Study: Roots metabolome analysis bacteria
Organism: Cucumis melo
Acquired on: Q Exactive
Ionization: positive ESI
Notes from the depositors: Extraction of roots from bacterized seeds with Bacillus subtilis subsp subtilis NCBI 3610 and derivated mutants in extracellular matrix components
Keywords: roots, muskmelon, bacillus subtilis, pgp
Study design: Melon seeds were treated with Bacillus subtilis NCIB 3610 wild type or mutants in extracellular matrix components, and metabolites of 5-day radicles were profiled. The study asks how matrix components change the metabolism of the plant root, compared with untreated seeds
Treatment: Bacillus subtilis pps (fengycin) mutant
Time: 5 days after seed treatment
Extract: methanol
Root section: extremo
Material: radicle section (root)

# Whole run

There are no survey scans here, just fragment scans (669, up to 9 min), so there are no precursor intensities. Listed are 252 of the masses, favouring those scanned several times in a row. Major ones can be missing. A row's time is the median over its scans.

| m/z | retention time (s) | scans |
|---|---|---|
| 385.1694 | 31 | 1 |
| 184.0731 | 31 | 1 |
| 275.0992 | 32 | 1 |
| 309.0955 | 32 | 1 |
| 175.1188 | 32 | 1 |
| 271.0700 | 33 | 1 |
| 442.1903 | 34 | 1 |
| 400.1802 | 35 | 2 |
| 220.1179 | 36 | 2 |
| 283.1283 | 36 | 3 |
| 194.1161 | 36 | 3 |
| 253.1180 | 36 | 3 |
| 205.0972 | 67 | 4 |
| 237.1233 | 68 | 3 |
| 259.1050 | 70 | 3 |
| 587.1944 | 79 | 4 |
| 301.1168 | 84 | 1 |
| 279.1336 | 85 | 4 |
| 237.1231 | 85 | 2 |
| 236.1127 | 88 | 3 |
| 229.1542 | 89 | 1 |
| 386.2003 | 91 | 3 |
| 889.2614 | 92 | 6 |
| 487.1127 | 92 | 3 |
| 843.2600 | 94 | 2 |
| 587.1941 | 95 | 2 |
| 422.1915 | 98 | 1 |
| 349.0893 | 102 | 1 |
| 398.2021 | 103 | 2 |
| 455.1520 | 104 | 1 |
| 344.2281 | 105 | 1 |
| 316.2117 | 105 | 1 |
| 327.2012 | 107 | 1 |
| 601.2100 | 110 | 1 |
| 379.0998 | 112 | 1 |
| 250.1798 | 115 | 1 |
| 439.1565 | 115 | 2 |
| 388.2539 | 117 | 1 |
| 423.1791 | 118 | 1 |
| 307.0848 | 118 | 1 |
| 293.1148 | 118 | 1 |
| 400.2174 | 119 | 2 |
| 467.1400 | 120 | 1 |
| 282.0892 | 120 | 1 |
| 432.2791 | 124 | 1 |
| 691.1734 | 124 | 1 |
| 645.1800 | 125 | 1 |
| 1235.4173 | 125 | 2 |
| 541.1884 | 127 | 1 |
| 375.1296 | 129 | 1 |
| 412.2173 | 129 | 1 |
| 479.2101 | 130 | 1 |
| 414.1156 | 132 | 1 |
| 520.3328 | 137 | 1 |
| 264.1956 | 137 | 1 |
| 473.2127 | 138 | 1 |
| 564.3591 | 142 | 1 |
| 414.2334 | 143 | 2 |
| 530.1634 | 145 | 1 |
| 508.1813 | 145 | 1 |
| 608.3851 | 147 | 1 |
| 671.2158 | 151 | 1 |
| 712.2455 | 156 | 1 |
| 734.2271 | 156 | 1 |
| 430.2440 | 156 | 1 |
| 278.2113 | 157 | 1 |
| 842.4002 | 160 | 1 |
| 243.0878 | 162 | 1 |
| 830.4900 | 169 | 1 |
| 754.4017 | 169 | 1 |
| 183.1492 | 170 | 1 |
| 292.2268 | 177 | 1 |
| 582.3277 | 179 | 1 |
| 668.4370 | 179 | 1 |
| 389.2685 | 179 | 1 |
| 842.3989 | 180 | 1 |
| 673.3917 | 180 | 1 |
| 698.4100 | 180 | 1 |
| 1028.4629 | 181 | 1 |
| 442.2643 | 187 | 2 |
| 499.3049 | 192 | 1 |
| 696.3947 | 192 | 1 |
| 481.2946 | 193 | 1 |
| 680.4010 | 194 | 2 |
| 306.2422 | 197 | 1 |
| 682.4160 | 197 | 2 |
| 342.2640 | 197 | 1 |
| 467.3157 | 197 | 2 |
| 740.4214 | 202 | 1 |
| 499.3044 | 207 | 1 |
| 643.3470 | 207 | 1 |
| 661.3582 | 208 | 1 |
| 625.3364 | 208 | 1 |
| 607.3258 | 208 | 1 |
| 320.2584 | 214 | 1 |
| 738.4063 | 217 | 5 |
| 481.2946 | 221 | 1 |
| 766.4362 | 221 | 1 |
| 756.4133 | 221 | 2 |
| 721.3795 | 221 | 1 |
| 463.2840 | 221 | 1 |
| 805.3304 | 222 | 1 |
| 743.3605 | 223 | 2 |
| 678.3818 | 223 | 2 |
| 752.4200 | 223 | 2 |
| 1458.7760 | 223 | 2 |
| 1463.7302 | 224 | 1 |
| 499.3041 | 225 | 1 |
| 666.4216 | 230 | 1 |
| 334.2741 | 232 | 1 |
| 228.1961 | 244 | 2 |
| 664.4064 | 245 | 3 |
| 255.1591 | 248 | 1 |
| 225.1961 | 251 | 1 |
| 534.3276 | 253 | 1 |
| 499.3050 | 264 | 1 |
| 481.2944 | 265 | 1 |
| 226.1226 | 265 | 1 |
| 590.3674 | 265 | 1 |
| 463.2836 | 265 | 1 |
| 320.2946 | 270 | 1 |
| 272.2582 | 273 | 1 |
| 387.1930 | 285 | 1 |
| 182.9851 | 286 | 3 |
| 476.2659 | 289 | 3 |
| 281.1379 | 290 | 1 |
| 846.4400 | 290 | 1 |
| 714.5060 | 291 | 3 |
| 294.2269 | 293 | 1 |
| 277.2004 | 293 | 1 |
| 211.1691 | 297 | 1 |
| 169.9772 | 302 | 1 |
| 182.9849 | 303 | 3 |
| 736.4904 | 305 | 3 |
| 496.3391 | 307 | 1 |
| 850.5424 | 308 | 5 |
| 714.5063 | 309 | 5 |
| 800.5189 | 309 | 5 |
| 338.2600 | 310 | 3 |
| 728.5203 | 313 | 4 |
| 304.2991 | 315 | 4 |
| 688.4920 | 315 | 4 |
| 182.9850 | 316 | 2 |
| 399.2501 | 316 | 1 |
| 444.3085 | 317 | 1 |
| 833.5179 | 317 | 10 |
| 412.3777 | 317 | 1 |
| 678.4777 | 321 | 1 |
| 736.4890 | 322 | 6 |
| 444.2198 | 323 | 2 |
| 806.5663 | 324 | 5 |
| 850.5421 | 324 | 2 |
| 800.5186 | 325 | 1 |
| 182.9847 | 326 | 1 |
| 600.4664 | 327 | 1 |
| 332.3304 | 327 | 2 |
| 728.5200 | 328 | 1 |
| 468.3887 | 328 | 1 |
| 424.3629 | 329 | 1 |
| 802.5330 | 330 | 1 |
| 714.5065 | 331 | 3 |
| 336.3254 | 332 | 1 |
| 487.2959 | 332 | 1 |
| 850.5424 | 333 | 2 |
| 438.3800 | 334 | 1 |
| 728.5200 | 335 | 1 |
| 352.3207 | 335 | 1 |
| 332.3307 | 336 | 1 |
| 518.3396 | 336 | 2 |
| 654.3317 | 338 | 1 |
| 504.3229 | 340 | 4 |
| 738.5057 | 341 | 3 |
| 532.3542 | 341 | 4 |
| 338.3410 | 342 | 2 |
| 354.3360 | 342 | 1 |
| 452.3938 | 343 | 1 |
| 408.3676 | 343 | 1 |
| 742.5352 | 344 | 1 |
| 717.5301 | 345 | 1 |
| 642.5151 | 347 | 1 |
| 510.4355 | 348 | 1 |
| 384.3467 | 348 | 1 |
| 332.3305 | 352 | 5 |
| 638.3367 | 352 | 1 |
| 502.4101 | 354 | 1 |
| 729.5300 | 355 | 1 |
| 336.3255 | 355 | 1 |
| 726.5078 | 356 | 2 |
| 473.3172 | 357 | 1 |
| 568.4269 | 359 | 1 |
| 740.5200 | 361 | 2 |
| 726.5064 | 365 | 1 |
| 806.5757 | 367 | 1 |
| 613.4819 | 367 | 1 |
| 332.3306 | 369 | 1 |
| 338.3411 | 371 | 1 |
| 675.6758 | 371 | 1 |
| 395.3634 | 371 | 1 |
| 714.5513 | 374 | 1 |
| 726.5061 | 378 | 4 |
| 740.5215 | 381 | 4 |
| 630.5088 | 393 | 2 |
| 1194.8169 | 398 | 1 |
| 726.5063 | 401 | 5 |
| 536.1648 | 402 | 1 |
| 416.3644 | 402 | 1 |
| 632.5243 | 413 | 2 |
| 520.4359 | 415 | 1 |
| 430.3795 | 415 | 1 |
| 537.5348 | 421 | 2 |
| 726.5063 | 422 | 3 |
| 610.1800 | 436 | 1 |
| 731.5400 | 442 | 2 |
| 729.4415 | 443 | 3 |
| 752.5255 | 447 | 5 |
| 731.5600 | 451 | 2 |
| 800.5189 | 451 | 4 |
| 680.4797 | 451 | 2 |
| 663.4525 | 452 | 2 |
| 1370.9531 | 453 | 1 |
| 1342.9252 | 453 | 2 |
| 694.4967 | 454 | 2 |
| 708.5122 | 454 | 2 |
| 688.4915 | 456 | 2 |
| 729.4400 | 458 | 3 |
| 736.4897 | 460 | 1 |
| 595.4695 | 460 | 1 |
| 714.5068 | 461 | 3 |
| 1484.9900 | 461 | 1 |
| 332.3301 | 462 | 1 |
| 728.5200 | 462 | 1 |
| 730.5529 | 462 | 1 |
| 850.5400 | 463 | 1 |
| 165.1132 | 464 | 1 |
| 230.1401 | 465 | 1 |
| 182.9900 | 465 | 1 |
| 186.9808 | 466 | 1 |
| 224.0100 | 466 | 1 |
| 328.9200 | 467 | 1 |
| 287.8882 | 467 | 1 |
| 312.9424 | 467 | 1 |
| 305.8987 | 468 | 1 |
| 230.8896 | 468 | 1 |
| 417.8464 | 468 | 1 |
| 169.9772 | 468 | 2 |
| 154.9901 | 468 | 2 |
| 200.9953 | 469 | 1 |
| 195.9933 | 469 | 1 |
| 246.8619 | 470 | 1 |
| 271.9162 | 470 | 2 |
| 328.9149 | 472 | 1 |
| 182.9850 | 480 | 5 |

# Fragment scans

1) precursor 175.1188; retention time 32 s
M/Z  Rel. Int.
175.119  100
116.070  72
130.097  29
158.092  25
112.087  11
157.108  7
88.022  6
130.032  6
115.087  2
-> [M+H]+ of C6H14N4O2, probably Arginine, NC(N)=NCCCC(N)C(=O)O. Likely class: Carboxylic acids and derivatives.
Assigned peaks:
- m/z 112.087 C5H10N3+
- m/z 116.070 C5H10NO2+ (*CCCC(N)C(=O)O)
- m/z 130.097 C5H12N3O+
- m/z 157.108 C6H13N4O+
- m/z 158.092 C6H12N3O2+
- m/z 175.119 C6H15N4O2+ precursor
Candidates for C6H14N4O2 [M+H]+, with the chance of each:
- 0.87 Arginine, NC(N)=NCCCC(N)C(=O)O
- 0.13 something else

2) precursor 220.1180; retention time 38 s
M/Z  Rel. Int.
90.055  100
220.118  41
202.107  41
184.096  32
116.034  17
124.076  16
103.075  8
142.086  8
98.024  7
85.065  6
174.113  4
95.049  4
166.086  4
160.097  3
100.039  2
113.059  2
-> pantothenic acid, C9H17NO5, [M+H]+, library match (level 2). SMILES CC(C)(CO)C(O)C(=O)NCCC(=O)O No standard was run, so an isomer is possible.
Assigned peaks:
- m/z 85.065 C5H9O+
- m/z 90.055 C3H8NO2+
- m/z 95.049 C6H7O+
- m/z 98.024 C4H4NO2+
- m/z 100.039 C4H6NO2+
- m/z 103.075 C5H11O2+ (*C(O)C(C)(C)CO)
- m/z 113.059 C6H9O2+
- m/z 116.034 C4H6NO3+ (*C(=O)NCCC(=O)O)
- m/z 124.076 C7H10NO+
- m/z 142.086 C7H12NO2+
- m/z 160.097 C7H14NO3+ (*CNC(=O)C(O)C(C)(C)CO)
- m/z 166.086 C9H12NO2+
- m/z 174.113 C8H16NO3+
- m/z 184.096 C9H14NO3+
- m/z 202.107 C9H16NO4+
- m/z 220.118 C9H18NO5+ precursor

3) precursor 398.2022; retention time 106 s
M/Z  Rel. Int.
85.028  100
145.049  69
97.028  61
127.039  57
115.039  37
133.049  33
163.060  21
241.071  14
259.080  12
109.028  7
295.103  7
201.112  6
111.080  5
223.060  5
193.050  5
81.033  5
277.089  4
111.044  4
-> [M+NH4]+ of C16H28O10; a weak lead is C=C(C)CCOC1OC(COC2OCC(O)C(O)C2O)C(O)C(O)C1O or something close to it. Likely class: Fatty Acyls.
Assigned peaks:
- m/z 81.033 C5H5O+
- m/z 85.028 C4H5O2+
- m/z 97.028 C5H5O2+
- m/z 109.028 C6H5O2+
- m/z 111.080 C7H11O+
- m/z 115.039 C5H7O3+
- m/z 127.039 C6H7O3+
- m/z 133.049 C5H9O4+
- m/z 145.049 C6H9O4+
- m/z 163.060 C6H11O5+
- m/z 201.112 C10H17O4+
- m/z 295.103 C11H19O9+
Candidates for C16H28O10 [M+NH4]+, with the chance of each:
- 0.08 C=C(C)CCOC1OC(COC2OCC(O)C(O)C2O)C(O)C(O)C1O
- 0.05 C=C(C)CCOC1OC(COC2OC(CO)C(O)C2O)C(O)C(O)C1O
- 0.05 CCC=CCOC1OC(COC2OCC(O)C(O)C2O)C(O)C(O)C1O
- 0.82 something else

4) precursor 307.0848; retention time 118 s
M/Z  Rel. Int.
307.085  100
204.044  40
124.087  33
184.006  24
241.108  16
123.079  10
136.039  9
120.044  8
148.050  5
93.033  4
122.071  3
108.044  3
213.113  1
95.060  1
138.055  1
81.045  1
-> [M+H]+ of C13H14N4O3S, probably Cc1cc(C)nc(NS(=O)(=O)c2ccc(NC=O)cc2)n1.
Assigned peaks:
- m/z 93.033 C6H5O+
- m/z 108.044 C6H6NO+
- m/z 120.044 C7H6NO+ (*c1ccc(NC=O)cc1)
- m/z 122.071 C6H8N3+ (*Nc1nc(C)cc(C)n1)
- m/z 123.079 C6H9N3+•
- m/z 124.087 C6H10N3+ (*Nc1nc(C)cc(C)n1)
- m/z 136.039 C7H6NO2+
- m/z 148.050 C7H6N3O+
- m/z 184.006 C7H6NO3S+ (*S(=O)(=O)c1ccc(NC=O)cc1)
- m/z 204.044 C6H10N3O3S+
- m/z 241.108 C13H13N4O+
- m/z 307.085 C13H15N4O3S+ precursor
Candidates for C13H14N4O3S [M+H]+, with the chance of each:
- 0.73 Cc1cc(C)nc(NS(=O)(=O)c2ccc(NC=O)cc2)n1
- 0.27 something else

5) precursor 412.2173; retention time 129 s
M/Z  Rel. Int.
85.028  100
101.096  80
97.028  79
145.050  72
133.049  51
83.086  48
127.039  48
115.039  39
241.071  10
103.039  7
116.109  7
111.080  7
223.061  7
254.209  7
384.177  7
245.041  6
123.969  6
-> [M+NH4]+ of C17H30O10; probably 3-Hexenylvicianoside, CCC=CCCOC1OC(COC2OCC(O)C(O)C2O)C(O)C(O)C1O or a near isomer. Likely class: Fatty Acyls.
Assigned peaks:
- m/z 83.086 C6H11+
- m/z 85.028 C4H5O2+
- m/z 97.028 C5H5O2+
- m/z 101.096 C6H13O+
- m/z 103.039 C4H7O3+
- m/z 111.080 C7H11O+
- m/z 115.039 C5H7O3+
- m/z 127.039 C6H7O3+
- m/z 133.049 C5H9O4+
- m/z 145.050 C6H9O4+
Candidates for C17H30O10 [M+NH4]+, with the chance of each:
- 0.39 3-Hexenylvicianoside, CCC=CCCOC1OC(COC2OCC(O)C(O)C2O)C(O)C(O)C1O
- 0.09 CCC=CCCOC1OC(COC2OC(CO)C(O)C2O)C(O)C(O)C1O
- 0.04 CCC=CCCOC1OC(COC2OCC(O)(CO)C2O)C(O)C(O)C1O
- 0.48 something else

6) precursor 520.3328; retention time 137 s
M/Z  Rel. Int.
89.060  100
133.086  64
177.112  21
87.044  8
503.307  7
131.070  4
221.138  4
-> Level 2: undecaethylene glycol | C22H46O12 | [M+NH4]+ | OCCOCCOCCOCCOCCOCCOCCOCCOCCOCCOCCO.
Assigned peaks:
- m/z 87.044 C4H7O2+
- m/z 89.060 C4H9O2+ (*CCOCCO)
- m/z 131.070 C6H11O3+
- m/z 133.086 C6H13O3+ (*CCOCCOCCO)
- m/z 177.112 C8H17O4+ (*CCOCCOCCOCCO)
- m/z 221.138 C10H21O5+ (*CCOCCOCCOCCOCCO)
- m/z 503.307 C22H47O12+

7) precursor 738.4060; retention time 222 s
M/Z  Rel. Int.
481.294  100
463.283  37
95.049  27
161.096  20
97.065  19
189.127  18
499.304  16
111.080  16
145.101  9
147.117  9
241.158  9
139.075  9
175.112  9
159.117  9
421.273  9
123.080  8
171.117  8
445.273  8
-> Cucurbitacin B 2-O-beta-D-glucoside, C38H56O13, [M+NH4]+, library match (level 2). SMILES CC(=O)OC(C)(C)C=CC(=O)C(C)(O)C1C(O)CC2(C)C3CC=C4C(CC(OC5OC(CO)C(O)C(O)C5O)C(=O)C4(C)C)C3(C)C(=O)CC12C A positional isomer or stereoisomer could give the same spectrum.
Assigned peaks:
- m/z 95.049 C6H7O+
- m/z 97.065 C6H9O+
- m/z 111.080 C7H11O+
- m/z 123.080 C8H11O+
- m/z 139.075 C8H11O2+
- m/z 145.101 C11H13+
- m/z 147.117 C11H15+
- m/z 159.117 C12H15+
- m/z 161.096 C11H13O+
- m/z 171.117 C13H15+
- m/z 175.112 C12H15O+
- m/z 189.127 C13H17O+
- m/z 241.158 C17H21O+
- m/z 421.273 C28H37O3+
- m/z 481.294 C30H41O5+

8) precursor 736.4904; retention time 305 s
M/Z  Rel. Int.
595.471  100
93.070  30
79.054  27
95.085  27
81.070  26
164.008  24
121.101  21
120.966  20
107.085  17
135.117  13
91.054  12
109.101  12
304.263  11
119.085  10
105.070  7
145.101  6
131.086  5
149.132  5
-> PE 36:6, C41H70NO8P, [M+H]+; phosphatidylethanolamine by its class-specific fragments. Sum composition; the individual chains are not resolved.
Assigned peaks:
- m/z 79.054 C6H7+
- m/z 81.070 C6H9+
- m/z 91.054 C7H7+
- m/z 93.070 C7H9+
- m/z 95.085 C7H11+
- m/z 105.070 C8H9+
- m/z 107.085 C8H11+
- m/z 109.101 C8H13+
- m/z 119.085 C9H11+
- m/z 121.101 C9H13+
- m/z 131.086 C10H11+
- m/z 135.117 C10H15+
- m/z 145.101 C11H13+
- m/z 149.132 C11H17+
- m/z 304.263 C20H34NO+
- m/z 595.471 C39H63O4+

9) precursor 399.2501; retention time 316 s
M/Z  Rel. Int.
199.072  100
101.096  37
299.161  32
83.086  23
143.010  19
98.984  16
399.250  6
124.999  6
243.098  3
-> Putatively Tri(butoxyethyl)phosphate (C18H39O7P, [M+H]+): CCCCOCCOP(=O)(OCCOCCCC)OCCOCCCC. (Organic acids and derivatives / Organic phosphoric acids and derivatives).
Assigned peaks:
- m/z 83.086 C6H11+
- m/z 98.984 H4O4P+
- m/z 101.096 C6H13O+ (*CCOCCCC)
- m/z 124.999 C2H6O4P+
- m/z 143.010 C2H8O5P+
- m/z 199.072 C6H16O5P+
- m/z 243.098 C8H20O6P+
- m/z 299.161 C12H28O6P+ (*OP(=O)(OCCOCCCC)OCCOCCCC)
- m/z 399.250 C18H40O7P+ precursor

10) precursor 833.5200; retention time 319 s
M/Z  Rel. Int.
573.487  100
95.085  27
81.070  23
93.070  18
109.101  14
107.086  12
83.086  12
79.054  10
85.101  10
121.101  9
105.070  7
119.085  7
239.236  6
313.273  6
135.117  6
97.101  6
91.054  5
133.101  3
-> Tentatively the lipid PI 34:3 (C43H77O13P, [M+H]+).
Assigned peaks:
- m/z 79.054 C6H7+
- m/z 81.070 C6H9+
- m/z 83.086 C6H11+
- m/z 85.101 C6H13+
- m/z 91.054 C7H7+
- m/z 93.070 C7H9+
- m/z 95.085 C7H11+
- m/z 97.101 C7H13+
- m/z 105.070 C8H9+
- m/z 107.086 C8H11+
- m/z 109.101 C8H13+
- m/z 119.085 C9H11+
- m/z 121.101 C9H13+
- m/z 135.117 C10H15+
- m/z 239.236 C16H31O+
- m/z 313.273 C19H37O3+
- m/z 573.487 C37H65O4+

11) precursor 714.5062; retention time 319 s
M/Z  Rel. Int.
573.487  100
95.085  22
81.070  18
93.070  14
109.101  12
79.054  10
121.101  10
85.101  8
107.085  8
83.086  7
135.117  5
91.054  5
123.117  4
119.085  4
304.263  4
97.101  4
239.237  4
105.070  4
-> phosphatidylethanolamine; PE 34:3; C39H72NO8P; [M+H]+.
Assigned peaks:
- m/z 79.054 C6H7+
- m/z 81.070 C6H9+
- m/z 83.086 C6H11+
- m/z 85.101 C6H13+
- m/z 91.054 C7H7+
- m/z 93.070 C7H9+
- m/z 95.085 C7H11+
- m/z 97.101 C7H13+
- m/z 107.085 C8H11+
- m/z 109.101 C8H13+
- m/z 119.085 C9H11+
- m/z 121.101 C9H13+
- m/z 123.117 C9H15+
- m/z 135.117 C10H15+
- m/z 304.263 C20H34NO+
- m/z 573.487 C37H65O4+

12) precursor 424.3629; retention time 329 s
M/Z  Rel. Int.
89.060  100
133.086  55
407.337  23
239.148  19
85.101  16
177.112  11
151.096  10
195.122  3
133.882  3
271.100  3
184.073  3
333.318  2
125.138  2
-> [M+NH4]+ of C22H46O6; probably Laureth-5, CCCCCCCCCCCCOCCOCCOCCOCCOCCO or a near isomer. Likely class: Organooxygen compounds.
Assigned peaks:
- m/z 85.101 C6H13+
- m/z 151.096 C6H15O4+
- m/z 239.148 C10H23O6+
- m/z 407.337 C22H47O6+

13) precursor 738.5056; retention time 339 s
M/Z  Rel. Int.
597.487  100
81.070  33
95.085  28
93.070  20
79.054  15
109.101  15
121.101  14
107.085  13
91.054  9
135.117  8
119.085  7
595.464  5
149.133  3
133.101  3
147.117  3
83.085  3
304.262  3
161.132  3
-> Level 3: PE 36:5 | C41H72NO8P | [M+H]+.
Assigned peaks:
- m/z 79.054 C6H7+
- m/z 81.070 C6H9+
- m/z 91.054 C7H7+
- m/z 93.070 C7H9+
- m/z 95.085 C7H11+
- m/z 107.085 C8H11+
- m/z 109.101 C8H13+
- m/z 119.085 C9H11+
- m/z 121.101 C9H13+
- m/z 135.117 C10H15+
- m/z 597.487 C39H65O4+

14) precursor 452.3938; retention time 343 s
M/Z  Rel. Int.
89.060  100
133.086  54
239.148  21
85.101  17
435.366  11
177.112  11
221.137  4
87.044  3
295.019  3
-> [M+NH4]+ of C24H50O6; probably CCCCCCCCCCCCCCOCCOCCOCCOCCOCCO or a near isomer. Likely class: Organooxygen compounds.
Assigned peaks:
- m/z 85.101 C6H13+
- m/z 239.148 C10H23O6+
- m/z 435.366 C24H51O6+

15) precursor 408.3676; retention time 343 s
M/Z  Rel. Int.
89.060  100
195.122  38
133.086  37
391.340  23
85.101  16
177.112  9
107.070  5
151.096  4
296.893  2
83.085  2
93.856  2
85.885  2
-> [M+NH4]+ of C22H46O5; a weak lead is 2-[2-[2-(2-tetradecoxyethoxy)ethoxy]ethoxy]ethanol, CCCCCCCCCCCCCCOCCOCCOCCOCCO or something close to it. Likely class: Organooxygen compounds.
Assigned peaks:
- m/z 85.101 C6H13+
- m/z 107.070 C4H11O3+
- m/z 195.122 C8H19O5+
- m/z 391.340 C22H47O5+

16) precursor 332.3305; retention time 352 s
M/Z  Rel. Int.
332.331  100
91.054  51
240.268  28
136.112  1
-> [M]+ of C23H42N: Benzyl-dimethyl-tetradecylammonium, CCCCCCCCCCCCCC[N+](C)(C)Cc1ccccc1, or an isomer much like it. Likely class: Benzene and substituted derivatives.
Assigned peaks:
- m/z 91.054 C7H7+
- m/z 240.268 C16H34N+
- m/z 332.331 C23H42N+ precursor

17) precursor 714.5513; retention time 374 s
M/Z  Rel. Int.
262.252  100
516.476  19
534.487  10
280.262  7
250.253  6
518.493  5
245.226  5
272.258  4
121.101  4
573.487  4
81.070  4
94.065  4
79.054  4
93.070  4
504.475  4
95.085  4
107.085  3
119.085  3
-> Tentatively the lipid HexCer 34:2;O3 (C40H75NO9, [M+H]+).
Assigned peaks:
- m/z 81.070 C6H9+
- m/z 94.065 C6H8N+
- m/z 121.101 C9H13+
- m/z 245.226 C18H29+
- m/z 250.253 C17H32N+
- m/z 262.252 C18H32N+
- m/z 272.258 C16H34NO2+
- m/z 280.262 C18H34NO+
- m/z 516.476 C34H62NO2+
- m/z 518.493 C34H64NO2+
- m/z 534.487 C34H64NO3+
- m/z 573.487 C37H65O4+

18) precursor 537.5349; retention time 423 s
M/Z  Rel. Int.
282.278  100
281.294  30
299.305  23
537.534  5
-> [M+H]+ of C34H68N2O2; probably N-[2-(hexadecanoylamino)ethyl]hexadecanamide, CCCCCCCCCCCCCCCC(=O)NCCNC(=O)CCCCCCCCCCCCCCC or a near isomer. Likely class: Fatty Acyls.
Assigned peaks:
- m/z 281.294 C18H37N2+
- m/z 282.278 C18H36NO+
- m/z 299.305 C18H39N2O+
- m/z 537.534 C34H69N2O2+ precursor

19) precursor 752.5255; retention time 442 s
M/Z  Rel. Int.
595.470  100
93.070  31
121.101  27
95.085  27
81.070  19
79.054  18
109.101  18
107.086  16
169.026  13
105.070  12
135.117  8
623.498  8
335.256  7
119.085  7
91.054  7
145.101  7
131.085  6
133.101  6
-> [M+NH4]+ of C42H71O8P; a weak lead is CCC=CCC=CCC=CCC=CCCCCC(=O)OC(COC(=O)CCCCCCCC=CCC=CCCCCCC)COP(=O)(O)OCC or something close to it.
Assigned peaks:
- m/z 79.054 C6H7+
- m/z 81.070 C6H9+
- m/z 91.054 C7H7+
- m/z 93.070 C7H9+
- m/z 95.085 C7H11+
- m/z 105.070 C8H9+
- m/z 107.086 C8H11+
- m/z 109.101 C8H13+
- m/z 119.085 C9H11+
- m/z 121.101 C9H13+
- m/z 131.085 C10H11+
- m/z 133.101 C10H13+
- m/z 135.117 C10H15+
- m/z 145.101 C11H13+
- m/z 169.026 C4H10O5P+
- m/z 335.256 C21H35O3+

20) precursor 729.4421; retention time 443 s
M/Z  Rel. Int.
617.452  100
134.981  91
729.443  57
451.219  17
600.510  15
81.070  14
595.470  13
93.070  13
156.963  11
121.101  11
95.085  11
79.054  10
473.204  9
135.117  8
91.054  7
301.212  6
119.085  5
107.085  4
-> [M+Na]+ of C40H67O8P; probably CCC=CCC=CCC=CCCCCCCCC(=O)OCC(COP(=O)(O)OC)OC(=O)CCCCCCCC=CCC=CCC=CCC or a near isomer. This scan alone may not settle the call.
Assigned peaks:
- m/z 79.054 C6H7+
- m/z 81.070 C6H9+
- m/z 91.054 C7H7+
- m/z 93.070 C7H9+
- m/z 95.085 C7H11+
- m/z 107.085 C8H11+
- m/z 119.085 C9H11+
- m/z 121.101 C9H13+
- m/z 134.981 CH5NaO4P+
- m/z 135.117 C10H15+
- m/z 301.212 C18H30NaO2+
- m/z 451.219 C22H37NaO6P+
- m/z 729.443 C40H67NaO8P+ precursor
Candidates for C40H67O8P [M+Na]+, with the chance of each:
- 0.37 CCC=CCC=CCC=CCCCCCCCC(=O)OCC(COP(=O)(O)OC)OC(=O)CCCCCCCC=CCC=CCC=CCC
- 0.05 CCC=CCC=CCC=CCC=CCCCCCCC(=O)OC(COC(=O)CCCCCCCC=CCC=CCCC)COP(=O)(O)OC
- 0.58 something else

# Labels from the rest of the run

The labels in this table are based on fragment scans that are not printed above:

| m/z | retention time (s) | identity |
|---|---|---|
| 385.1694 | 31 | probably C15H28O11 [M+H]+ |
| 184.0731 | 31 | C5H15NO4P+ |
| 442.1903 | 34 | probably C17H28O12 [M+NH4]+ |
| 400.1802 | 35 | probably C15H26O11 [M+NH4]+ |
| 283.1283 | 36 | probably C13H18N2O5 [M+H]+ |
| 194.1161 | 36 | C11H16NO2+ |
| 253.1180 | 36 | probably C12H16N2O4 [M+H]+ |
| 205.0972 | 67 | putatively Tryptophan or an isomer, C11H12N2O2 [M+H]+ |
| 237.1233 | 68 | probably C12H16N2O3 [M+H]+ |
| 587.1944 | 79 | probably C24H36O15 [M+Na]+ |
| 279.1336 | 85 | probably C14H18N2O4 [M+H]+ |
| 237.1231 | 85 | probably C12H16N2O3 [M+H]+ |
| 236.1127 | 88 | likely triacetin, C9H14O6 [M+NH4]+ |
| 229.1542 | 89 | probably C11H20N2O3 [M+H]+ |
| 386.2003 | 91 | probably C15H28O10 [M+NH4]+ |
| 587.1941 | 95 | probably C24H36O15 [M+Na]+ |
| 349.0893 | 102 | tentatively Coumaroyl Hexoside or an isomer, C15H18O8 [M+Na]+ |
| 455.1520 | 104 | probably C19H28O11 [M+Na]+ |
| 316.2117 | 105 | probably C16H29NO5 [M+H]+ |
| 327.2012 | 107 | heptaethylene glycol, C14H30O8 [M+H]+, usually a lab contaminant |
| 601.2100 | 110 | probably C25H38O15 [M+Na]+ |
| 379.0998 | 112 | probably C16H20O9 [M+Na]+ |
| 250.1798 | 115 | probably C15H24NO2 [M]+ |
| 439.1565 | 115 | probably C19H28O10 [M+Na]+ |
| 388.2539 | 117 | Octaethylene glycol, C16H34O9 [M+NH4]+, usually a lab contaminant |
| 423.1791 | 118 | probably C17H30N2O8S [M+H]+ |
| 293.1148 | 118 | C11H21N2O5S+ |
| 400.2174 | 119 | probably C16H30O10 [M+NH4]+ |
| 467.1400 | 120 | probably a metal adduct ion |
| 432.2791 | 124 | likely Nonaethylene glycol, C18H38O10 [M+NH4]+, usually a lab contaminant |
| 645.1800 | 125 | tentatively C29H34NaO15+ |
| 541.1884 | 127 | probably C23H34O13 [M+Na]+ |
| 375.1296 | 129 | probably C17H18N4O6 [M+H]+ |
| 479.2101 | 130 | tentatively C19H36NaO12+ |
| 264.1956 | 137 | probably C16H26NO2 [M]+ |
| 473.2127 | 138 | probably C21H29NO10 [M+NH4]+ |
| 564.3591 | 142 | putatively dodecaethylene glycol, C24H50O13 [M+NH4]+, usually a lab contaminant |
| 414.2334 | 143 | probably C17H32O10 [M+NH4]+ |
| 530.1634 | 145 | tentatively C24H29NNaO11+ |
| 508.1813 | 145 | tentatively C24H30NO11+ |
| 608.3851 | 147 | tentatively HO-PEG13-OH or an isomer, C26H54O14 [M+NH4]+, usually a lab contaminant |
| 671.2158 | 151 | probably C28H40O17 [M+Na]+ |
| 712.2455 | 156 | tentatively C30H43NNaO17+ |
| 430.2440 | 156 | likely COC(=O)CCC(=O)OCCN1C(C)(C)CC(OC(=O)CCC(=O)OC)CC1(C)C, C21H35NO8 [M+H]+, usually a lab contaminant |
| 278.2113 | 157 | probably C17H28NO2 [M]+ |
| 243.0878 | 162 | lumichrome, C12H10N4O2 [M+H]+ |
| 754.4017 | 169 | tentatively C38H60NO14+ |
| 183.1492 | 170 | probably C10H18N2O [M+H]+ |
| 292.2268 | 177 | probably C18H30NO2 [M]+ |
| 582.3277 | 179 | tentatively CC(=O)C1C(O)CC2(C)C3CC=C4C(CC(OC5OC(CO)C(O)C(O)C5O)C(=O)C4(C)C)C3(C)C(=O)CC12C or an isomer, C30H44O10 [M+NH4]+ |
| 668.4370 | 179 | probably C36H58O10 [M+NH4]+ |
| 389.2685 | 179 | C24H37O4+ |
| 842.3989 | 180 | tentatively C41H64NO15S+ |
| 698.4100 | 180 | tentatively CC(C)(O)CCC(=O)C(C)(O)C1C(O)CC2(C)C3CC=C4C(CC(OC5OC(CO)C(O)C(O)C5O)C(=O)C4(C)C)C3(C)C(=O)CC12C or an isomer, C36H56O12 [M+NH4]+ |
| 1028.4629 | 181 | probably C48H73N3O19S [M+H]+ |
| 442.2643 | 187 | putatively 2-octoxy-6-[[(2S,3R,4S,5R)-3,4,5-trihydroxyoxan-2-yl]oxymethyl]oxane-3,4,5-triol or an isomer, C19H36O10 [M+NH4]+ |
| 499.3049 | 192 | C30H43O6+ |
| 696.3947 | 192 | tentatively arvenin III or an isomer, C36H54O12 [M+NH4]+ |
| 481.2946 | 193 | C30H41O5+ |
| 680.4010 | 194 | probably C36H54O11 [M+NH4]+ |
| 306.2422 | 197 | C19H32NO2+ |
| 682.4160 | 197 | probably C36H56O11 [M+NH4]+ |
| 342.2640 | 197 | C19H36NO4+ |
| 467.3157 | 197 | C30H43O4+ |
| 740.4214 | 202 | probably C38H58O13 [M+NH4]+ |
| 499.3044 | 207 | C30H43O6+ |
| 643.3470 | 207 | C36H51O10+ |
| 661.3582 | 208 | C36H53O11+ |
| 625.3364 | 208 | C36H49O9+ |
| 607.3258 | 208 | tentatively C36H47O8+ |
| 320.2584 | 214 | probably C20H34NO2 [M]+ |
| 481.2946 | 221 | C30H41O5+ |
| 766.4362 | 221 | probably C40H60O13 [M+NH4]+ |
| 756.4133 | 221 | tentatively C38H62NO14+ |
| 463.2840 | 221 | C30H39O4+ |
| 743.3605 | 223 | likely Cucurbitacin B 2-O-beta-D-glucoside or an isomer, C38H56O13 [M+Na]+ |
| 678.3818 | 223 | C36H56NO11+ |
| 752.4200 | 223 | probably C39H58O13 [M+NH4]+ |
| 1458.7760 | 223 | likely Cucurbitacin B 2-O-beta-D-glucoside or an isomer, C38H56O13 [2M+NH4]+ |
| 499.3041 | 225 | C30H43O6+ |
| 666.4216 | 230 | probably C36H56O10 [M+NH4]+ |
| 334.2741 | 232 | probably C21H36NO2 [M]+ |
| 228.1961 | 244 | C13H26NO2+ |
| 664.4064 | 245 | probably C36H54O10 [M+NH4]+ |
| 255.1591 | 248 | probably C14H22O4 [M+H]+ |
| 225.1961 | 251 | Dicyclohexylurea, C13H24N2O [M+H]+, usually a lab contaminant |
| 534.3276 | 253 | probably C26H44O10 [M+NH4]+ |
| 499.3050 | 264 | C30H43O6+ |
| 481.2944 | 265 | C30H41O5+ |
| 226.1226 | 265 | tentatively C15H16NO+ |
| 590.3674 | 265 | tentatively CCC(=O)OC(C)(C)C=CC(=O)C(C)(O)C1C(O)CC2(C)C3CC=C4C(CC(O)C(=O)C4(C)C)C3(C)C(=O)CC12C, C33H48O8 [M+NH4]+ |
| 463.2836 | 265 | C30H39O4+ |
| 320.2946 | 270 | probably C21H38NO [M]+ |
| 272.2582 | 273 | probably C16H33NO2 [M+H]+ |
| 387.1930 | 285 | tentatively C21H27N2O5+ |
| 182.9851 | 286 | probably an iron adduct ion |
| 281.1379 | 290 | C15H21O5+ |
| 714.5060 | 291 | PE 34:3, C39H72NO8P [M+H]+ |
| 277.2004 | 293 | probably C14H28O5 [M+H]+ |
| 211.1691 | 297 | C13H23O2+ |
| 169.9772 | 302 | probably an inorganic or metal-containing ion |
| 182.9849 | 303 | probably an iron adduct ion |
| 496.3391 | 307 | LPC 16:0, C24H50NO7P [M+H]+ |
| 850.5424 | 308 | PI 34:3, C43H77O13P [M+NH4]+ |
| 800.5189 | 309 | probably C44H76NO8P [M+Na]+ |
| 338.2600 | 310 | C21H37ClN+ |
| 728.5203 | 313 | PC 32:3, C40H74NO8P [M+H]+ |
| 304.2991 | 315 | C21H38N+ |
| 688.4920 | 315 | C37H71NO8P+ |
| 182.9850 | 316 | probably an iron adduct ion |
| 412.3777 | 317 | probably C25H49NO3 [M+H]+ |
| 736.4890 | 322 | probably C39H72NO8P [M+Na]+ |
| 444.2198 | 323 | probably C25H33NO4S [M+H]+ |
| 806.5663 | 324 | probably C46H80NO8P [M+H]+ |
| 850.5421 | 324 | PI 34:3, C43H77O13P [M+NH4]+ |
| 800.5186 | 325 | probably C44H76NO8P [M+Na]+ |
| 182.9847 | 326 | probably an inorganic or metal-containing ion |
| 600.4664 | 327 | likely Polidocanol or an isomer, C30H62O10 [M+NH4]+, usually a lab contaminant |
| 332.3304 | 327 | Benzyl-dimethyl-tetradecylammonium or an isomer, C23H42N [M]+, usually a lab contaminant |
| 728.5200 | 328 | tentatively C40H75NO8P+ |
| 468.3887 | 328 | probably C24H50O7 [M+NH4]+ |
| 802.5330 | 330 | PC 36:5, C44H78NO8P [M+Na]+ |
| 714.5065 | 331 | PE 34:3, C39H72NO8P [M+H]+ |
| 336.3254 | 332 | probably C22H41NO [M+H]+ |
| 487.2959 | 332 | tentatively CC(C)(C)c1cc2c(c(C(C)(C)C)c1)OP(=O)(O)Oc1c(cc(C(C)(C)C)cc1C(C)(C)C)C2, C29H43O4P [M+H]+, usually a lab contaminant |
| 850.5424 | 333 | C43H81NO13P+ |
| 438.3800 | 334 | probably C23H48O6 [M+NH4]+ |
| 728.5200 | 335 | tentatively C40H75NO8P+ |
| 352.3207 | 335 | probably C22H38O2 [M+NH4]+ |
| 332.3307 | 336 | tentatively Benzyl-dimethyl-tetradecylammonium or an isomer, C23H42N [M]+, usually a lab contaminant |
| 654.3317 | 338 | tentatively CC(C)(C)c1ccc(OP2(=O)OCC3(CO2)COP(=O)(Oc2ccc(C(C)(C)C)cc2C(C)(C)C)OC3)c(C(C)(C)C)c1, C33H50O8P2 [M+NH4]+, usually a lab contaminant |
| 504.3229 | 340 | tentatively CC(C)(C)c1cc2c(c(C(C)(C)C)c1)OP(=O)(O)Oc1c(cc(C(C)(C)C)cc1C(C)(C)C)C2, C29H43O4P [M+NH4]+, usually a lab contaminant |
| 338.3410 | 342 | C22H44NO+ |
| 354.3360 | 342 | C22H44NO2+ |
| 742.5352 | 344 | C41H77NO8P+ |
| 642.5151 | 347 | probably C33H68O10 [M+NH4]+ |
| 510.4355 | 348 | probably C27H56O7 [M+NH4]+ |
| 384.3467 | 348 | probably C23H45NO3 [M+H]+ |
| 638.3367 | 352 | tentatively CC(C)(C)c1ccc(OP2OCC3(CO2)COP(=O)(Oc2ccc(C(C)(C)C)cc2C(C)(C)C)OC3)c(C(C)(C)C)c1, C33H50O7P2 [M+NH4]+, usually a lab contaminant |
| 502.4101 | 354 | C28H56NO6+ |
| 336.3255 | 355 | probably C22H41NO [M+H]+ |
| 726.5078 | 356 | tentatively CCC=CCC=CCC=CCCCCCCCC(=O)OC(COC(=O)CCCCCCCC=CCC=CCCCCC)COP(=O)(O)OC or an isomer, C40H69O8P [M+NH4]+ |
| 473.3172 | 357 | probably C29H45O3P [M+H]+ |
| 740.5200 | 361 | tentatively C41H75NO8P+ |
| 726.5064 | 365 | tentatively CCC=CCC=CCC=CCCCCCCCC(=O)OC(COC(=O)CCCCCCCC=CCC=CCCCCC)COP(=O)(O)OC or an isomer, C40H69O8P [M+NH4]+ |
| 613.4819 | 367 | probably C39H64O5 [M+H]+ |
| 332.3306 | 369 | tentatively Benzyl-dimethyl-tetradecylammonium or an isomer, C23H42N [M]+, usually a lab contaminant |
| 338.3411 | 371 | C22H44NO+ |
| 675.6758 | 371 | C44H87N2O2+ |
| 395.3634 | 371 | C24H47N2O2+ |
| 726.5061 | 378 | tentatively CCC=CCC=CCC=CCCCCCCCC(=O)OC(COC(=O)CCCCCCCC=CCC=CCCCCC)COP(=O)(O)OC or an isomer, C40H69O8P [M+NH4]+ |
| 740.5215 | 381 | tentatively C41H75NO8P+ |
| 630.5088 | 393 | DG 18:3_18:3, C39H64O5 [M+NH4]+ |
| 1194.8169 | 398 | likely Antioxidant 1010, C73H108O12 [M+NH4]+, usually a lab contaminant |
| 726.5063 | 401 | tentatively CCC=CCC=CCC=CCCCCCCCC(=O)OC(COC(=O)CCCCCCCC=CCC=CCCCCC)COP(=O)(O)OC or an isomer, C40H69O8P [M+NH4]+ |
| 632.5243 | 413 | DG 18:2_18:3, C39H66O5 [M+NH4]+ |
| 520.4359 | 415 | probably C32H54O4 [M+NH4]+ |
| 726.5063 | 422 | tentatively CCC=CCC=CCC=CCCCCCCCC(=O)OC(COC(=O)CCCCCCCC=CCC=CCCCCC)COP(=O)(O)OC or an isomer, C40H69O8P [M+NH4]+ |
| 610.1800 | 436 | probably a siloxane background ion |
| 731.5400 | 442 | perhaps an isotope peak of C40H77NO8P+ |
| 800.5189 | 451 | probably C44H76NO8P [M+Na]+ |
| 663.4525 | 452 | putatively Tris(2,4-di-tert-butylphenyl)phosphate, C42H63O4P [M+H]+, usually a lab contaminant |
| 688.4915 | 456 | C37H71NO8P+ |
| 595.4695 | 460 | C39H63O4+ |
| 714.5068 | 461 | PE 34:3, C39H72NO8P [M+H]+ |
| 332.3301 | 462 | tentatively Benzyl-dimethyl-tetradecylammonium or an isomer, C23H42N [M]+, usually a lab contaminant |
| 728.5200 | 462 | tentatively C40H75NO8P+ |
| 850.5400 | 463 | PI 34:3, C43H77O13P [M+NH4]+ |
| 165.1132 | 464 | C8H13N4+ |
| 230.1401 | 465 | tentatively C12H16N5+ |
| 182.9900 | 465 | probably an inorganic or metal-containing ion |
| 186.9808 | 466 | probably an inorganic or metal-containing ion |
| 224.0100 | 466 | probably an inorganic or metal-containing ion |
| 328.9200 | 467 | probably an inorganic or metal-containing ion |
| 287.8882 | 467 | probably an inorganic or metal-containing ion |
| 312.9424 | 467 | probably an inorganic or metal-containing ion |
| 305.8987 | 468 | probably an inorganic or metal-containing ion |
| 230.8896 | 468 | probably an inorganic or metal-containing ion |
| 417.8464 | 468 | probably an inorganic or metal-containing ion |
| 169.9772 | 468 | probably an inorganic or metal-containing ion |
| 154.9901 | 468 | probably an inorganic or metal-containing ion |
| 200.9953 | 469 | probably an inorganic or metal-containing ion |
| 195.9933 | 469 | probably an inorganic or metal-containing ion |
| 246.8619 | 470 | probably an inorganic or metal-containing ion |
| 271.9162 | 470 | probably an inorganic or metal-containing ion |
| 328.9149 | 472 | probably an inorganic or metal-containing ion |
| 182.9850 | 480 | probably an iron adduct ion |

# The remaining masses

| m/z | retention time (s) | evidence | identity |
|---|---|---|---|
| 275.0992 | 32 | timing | probably [M+Na]+ of the molecule that gives 253.1180 (C12H16N2O4) |
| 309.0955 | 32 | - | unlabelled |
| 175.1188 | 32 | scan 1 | likely Arginine, C6H14N4O2 [M+H]+ |
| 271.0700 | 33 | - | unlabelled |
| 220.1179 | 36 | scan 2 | putatively pantothenic acid, C9H17NO5 [M+H]+ |
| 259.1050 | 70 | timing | probably [M+Na]+ of the molecule that gives 237.1233 (C12H16N2O3) |
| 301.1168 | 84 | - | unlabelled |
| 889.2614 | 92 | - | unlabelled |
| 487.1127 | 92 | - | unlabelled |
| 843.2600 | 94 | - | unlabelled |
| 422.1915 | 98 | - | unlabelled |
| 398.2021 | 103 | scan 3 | tentatively C=C(C)CCOC1OC(COC2OCC(O)C(O)C2O)C(O)C(O)C1O or an isomer, C16H28O10 [M+NH4]+ |
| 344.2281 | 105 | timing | probably [M+NH4]+ of the molecule that gives 327.2012 (heptaethylene glycol), usually a lab contaminant |
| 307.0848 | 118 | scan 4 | likely Cc1cc(C)nc(NS(=O)(=O)c2ccc(NC=O)cc2)n1, C13H14N4O3S [M+H]+ |
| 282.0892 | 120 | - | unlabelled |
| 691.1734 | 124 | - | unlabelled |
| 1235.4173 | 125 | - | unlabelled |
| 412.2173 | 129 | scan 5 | likely 3-Hexenylvicianoside or an isomer, C17H30O10 [M+NH4]+ |
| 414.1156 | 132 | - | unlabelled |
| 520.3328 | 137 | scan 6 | putatively undecaethylene glycol, C22H46O12 [M+NH4]+, usually a lab contaminant |
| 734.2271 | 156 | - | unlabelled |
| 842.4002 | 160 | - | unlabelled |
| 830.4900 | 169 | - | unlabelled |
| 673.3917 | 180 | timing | probably [M+Na]+ of the molecule that gives 668.4370 (C36H58O10) |
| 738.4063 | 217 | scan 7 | putatively Cucurbitacin B 2-O-beta-D-glucoside or an isomer, C38H56O13 [M+NH4]+ |
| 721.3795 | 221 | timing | probably [M+H]+ of the molecule that gives 738.4063 (putatively Cucurbitacin B 2-O-beta-D-glucoside or an isomer) |
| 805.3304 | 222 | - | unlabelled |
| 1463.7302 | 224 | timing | probably [2M+Na]+ of the molecule that gives 743.3605 (likely Cucurbitacin B 2-O-beta-D-glucoside or an isomer) |
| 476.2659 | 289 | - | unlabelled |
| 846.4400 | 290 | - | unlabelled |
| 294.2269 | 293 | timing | probably [M+NH4]+ of the molecule that gives 277.2004 (C14H28O5) |
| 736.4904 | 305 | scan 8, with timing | PE 36:6, C41H70NO8P [M+H]+, though it may just be [M+Na]+ of the molecule that gives 714.5063 (PE 34:3) |
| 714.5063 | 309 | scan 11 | PE 34:3, C39H72NO8P [M+H]+ |
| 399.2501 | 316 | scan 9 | putatively Tri(butoxyethyl)phosphate, C18H39O7P [M+H]+, usually a lab contaminant |
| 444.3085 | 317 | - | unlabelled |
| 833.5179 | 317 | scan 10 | tentatively PI 34:3, C43H77O13P [M+H]+ |
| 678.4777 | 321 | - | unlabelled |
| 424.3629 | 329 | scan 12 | likely Laureth-5 or an isomer, C22H46O6 [M+NH4]+, usually a lab contaminant |
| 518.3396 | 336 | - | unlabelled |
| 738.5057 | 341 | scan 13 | PE 36:5, C41H72NO8P [M+H]+ |
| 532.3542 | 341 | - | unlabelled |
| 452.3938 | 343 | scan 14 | likely CCCCCCCCCCCCCCOCCOCCOCCOCCOCCO or an isomer, C24H50O6 [M+NH4]+, usually a lab contaminant |
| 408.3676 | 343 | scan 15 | tentatively 2-[2-[2-(2-tetradecoxyethoxy)ethoxy]ethoxy]ethanol or an isomer, C22H46O5 [M+NH4]+, usually a lab contaminant |
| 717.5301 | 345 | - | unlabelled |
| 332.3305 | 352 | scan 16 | Benzyl-dimethyl-tetradecylammonium or an isomer, C23H42N [M]+, usually a lab contaminant |
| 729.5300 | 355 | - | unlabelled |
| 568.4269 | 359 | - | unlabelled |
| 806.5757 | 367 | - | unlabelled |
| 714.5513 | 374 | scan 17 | tentatively HexCer 34:2;O3, C40H75NO9 [M+H]+ |
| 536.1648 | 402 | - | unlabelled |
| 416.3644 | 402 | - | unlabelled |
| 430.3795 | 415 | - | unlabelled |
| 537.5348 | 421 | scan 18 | likely N-[2-(hexadecanoylamino)ethyl]hexadecanamide or an isomer, C34H68N2O2 [M+H]+, usually a lab contaminant |
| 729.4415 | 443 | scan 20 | likely CCC=CCC=CCC=CCCCCCCCC(=O)OCC(COP(=O)(O)OC)OC(=O)CCCCCCCC=CCC=CCC=CCC or an isomer, C40H67O8P [M+Na]+ |
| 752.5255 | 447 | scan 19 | tentatively CCC=CCC=CCC=CCC=CCCCCC(=O)OC(COC(=O)CCCCCCCC=CCC=CCCCCCC)COP(=O)(O)OCC or an isomer, C42H71O8P [M+NH4]+ |
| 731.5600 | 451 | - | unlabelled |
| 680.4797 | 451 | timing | probably [M+NH4]+ of the molecule that gives 663.4525 (putatively Tris(2,4-di-tert-butylphenyl)phosphate), usually a lab contaminant |
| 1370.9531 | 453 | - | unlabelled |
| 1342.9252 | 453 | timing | probably [2M+NH4]+ of the molecule that gives 663.4525 (putatively Tris(2,4-di-tert-butylphenyl)phosphate), usually a lab contaminant |
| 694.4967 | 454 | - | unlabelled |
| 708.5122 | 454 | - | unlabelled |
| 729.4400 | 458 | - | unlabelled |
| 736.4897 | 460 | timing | probably [M+Na]+ of the molecule that gives 714.5068 (PE 34:3) |
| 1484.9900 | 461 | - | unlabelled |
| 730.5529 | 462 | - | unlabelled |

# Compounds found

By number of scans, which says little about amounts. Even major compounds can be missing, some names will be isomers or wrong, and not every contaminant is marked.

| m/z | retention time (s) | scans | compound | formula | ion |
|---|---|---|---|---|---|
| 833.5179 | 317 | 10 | tentatively PI 34:3 | C43H77O13P | [M+H]+ |
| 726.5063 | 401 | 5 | tentatively CCC=CCC=CCC=CCCCCCCCC(=O)OC(COC(=O)CCCCCCCC=CCC=CCCCCC)COP(=O)(O)OC or an isomer | C40H69O8P | [M+NH4]+ |
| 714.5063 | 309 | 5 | PE 34:3 | C39H72NO8P | [M+H]+ |
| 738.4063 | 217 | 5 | putatively Cucurbitacin B 2-O-beta-D-glucoside or an isomer | C38H56O13 | [M+NH4]+ |
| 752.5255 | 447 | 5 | tentatively CCC=CCC=CCC=CCC=CCCCCC(=O)OC(COC(=O)CCCCCCCC=CCC=CCCCCCC)COP(=O)(O)OCC or an isomer | C42H71O8P | [M+NH4]+ |
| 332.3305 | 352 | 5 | Benzyl-dimethyl-tetradecylammonium or an isomer, usually a lab contaminant | C23H42N | [M]+ |
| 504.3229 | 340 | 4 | tentatively CC(C)(C)c1cc2c(c(C(C)(C)C)c1)OP(=O)(O)Oc1c(cc(C(C)(C)C)cc1C(C)(C)C)C2, usually a lab contaminant | C29H43O4P | [M+NH4]+ |
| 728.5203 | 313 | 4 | PC 32:3 | C40H74NO8P | [M+H]+ |
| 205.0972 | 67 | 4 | putatively Tryptophan or an isomer | C11H12N2O2 | [M+H]+ |
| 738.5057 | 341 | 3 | PE 36:5 | C41H72NO8P | [M+H]+ |
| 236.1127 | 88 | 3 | likely triacetin | C9H14O6 | [M+NH4]+ |
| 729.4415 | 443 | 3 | likely CCC=CCC=CCC=CCCCCCCCC(=O)OCC(COP(=O)(O)OC)OC(=O)CCCCCCCC=CCC=CCC=CCC or an isomer | C40H67O8P | [M+Na]+ |
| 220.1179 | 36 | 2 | putatively pantothenic acid | C9H17NO5 | [M+H]+ |
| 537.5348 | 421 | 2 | likely N-[2-(hexadecanoylamino)ethyl]hexadecanamide or an isomer, usually a lab contaminant | C34H68N2O2 | [M+H]+ |
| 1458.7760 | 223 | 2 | likely Cucurbitacin B 2-O-beta-D-glucoside or an isomer | C38H56O13 | [2M+NH4]+ |
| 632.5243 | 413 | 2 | DG 18:2_18:3 | C39H66O5 | [M+NH4]+ |
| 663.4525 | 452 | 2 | putatively Tris(2,4-di-tert-butylphenyl)phosphate, usually a lab contaminant | C42H63O4P | [M+H]+ |
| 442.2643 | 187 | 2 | putatively 2-octoxy-6-[[(2S,3R,4S,5R)-3,4,5-trihydroxyoxan-2-yl]oxymethyl]oxane-3,4,5-triol or an isomer | C19H36O10 | [M+NH4]+ |
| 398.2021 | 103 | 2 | tentatively C=C(C)CCOC1OC(COC2OCC(O)C(O)C2O)C(O)C(O)C1O or an isomer | C16H28O10 | [M+NH4]+ |
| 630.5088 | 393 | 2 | DG 18:3_18:3 | C39H64O5 | [M+NH4]+ |
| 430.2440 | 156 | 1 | likely COC(=O)CCC(=O)OCCN1C(C)(C)CC(OC(=O)CCC(=O)OC)CC1(C)C, usually a lab contaminant | C21H35NO8 | [M+H]+ |
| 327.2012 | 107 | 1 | heptaethylene glycol, usually a lab contaminant | C14H30O8 | [M+H]+ |
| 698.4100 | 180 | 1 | tentatively CC(C)(O)CCC(=O)C(C)(O)C1C(O)CC2(C)C3CC=C4C(CC(OC5OC(CO)C(O)C(O)C5O)C(=O)C4(C)C)C3(C)C(=O)CC12C or an isomer | C36H56O12 | [M+NH4]+ |
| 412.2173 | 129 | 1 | likely 3-Hexenylvicianoside or an isomer | C17H30O10 | [M+NH4]+ |
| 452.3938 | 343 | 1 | likely CCCCCCCCCCCCCCOCCOCCOCCOCCOCCO or an isomer, usually a lab contaminant | C24H50O6 | [M+NH4]+ |
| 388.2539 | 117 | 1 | Octaethylene glycol, usually a lab contaminant | C16H34O9 | [M+NH4]+ |
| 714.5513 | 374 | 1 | tentatively HexCer 34:2;O3 | C40H75NO9 | [M+H]+ |
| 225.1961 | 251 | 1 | Dicyclohexylurea, usually a lab contaminant | C13H24N2O | [M+H]+ |
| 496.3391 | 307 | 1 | LPC 16:0 | C24H50NO7P | [M+H]+ |
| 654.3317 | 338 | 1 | tentatively CC(C)(C)c1ccc(OP2(=O)OCC3(CO2)COP(=O)(Oc2ccc(C(C)(C)C)cc2C(C)(C)C)OC3)c(C(C)(C)C)c1, usually a lab contaminant | C33H50O8P2 | [M+NH4]+ |
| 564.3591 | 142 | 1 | putatively dodecaethylene glycol, usually a lab contaminant | C24H50O13 | [M+NH4]+ |
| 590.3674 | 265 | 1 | tentatively CCC(=O)OC(C)(C)C=CC(=O)C(C)(O)C1C(O)CC2(C)C3CC=C4C(CC(O)C(=O)C4(C)C)C3(C)C(=O)CC12C | C33H48O8 | [M+NH4]+ |
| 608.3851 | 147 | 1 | tentatively HO-PEG13-OH or an isomer, usually a lab contaminant | C26H54O14 | [M+NH4]+ |
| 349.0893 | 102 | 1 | tentatively Coumaroyl Hexoside or an isomer | C15H18O8 | [M+Na]+ |
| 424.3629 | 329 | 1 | likely Laureth-5 or an isomer, usually a lab contaminant | C22H46O6 | [M+NH4]+ |
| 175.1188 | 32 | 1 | likely Arginine | C6H14N4O2 | [M+H]+ |
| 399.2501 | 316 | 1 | putatively Tri(butoxyethyl)phosphate, usually a lab contaminant | C18H39O7P | [M+H]+ |
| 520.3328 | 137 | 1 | putatively undecaethylene glycol, usually a lab contaminant | C22H46O12 | [M+NH4]+ |
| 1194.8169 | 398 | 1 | likely Antioxidant 1010, usually a lab contaminant | C73H108O12 | [M+NH4]+ |
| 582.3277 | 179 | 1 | tentatively CC(=O)C1C(O)CC2(C)C3CC=C4C(CC(OC5OC(CO)C(O)C(O)C5O)C(=O)C4(C)C)C3(C)C(=O)CC12C or an isomer | C30H44O10 | [M+NH4]+ |
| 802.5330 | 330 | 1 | PC 36:5 | C44H78NO8P | [M+Na]+ |
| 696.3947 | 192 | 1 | tentatively arvenin III or an isomer | C36H54O12 | [M+NH4]+ |
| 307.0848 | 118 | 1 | likely Cc1cc(C)nc(NS(=O)(=O)c2ccc(NC=O)cc2)n1 | C13H14N4O3S | [M+H]+ |
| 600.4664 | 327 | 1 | likely Polidocanol or an isomer, usually a lab contaminant | C30H62O10 | [M+NH4]+ |
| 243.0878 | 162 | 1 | lumichrome | C12H10N4O2 | [M+H]+ |
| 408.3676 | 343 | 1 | tentatively 2-[2-[2-(2-tetradecoxyethoxy)ethoxy]ethoxy]ethanol or an isomer, usually a lab contaminant | C22H46O5 | [M+NH4]+ |
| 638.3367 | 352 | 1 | tentatively CC(C)(C)c1ccc(OP2OCC3(CO2)COP(=O)(Oc2ccc(C(C)(C)C)cc2C(C)(C)C)OC3)c(C(C)(C)C)c1, usually a lab contaminant | C33H50O7P2 | [M+NH4]+ |
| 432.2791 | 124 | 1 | likely Nonaethylene glycol, usually a lab contaminant | C18H38O10 | [M+NH4]+ |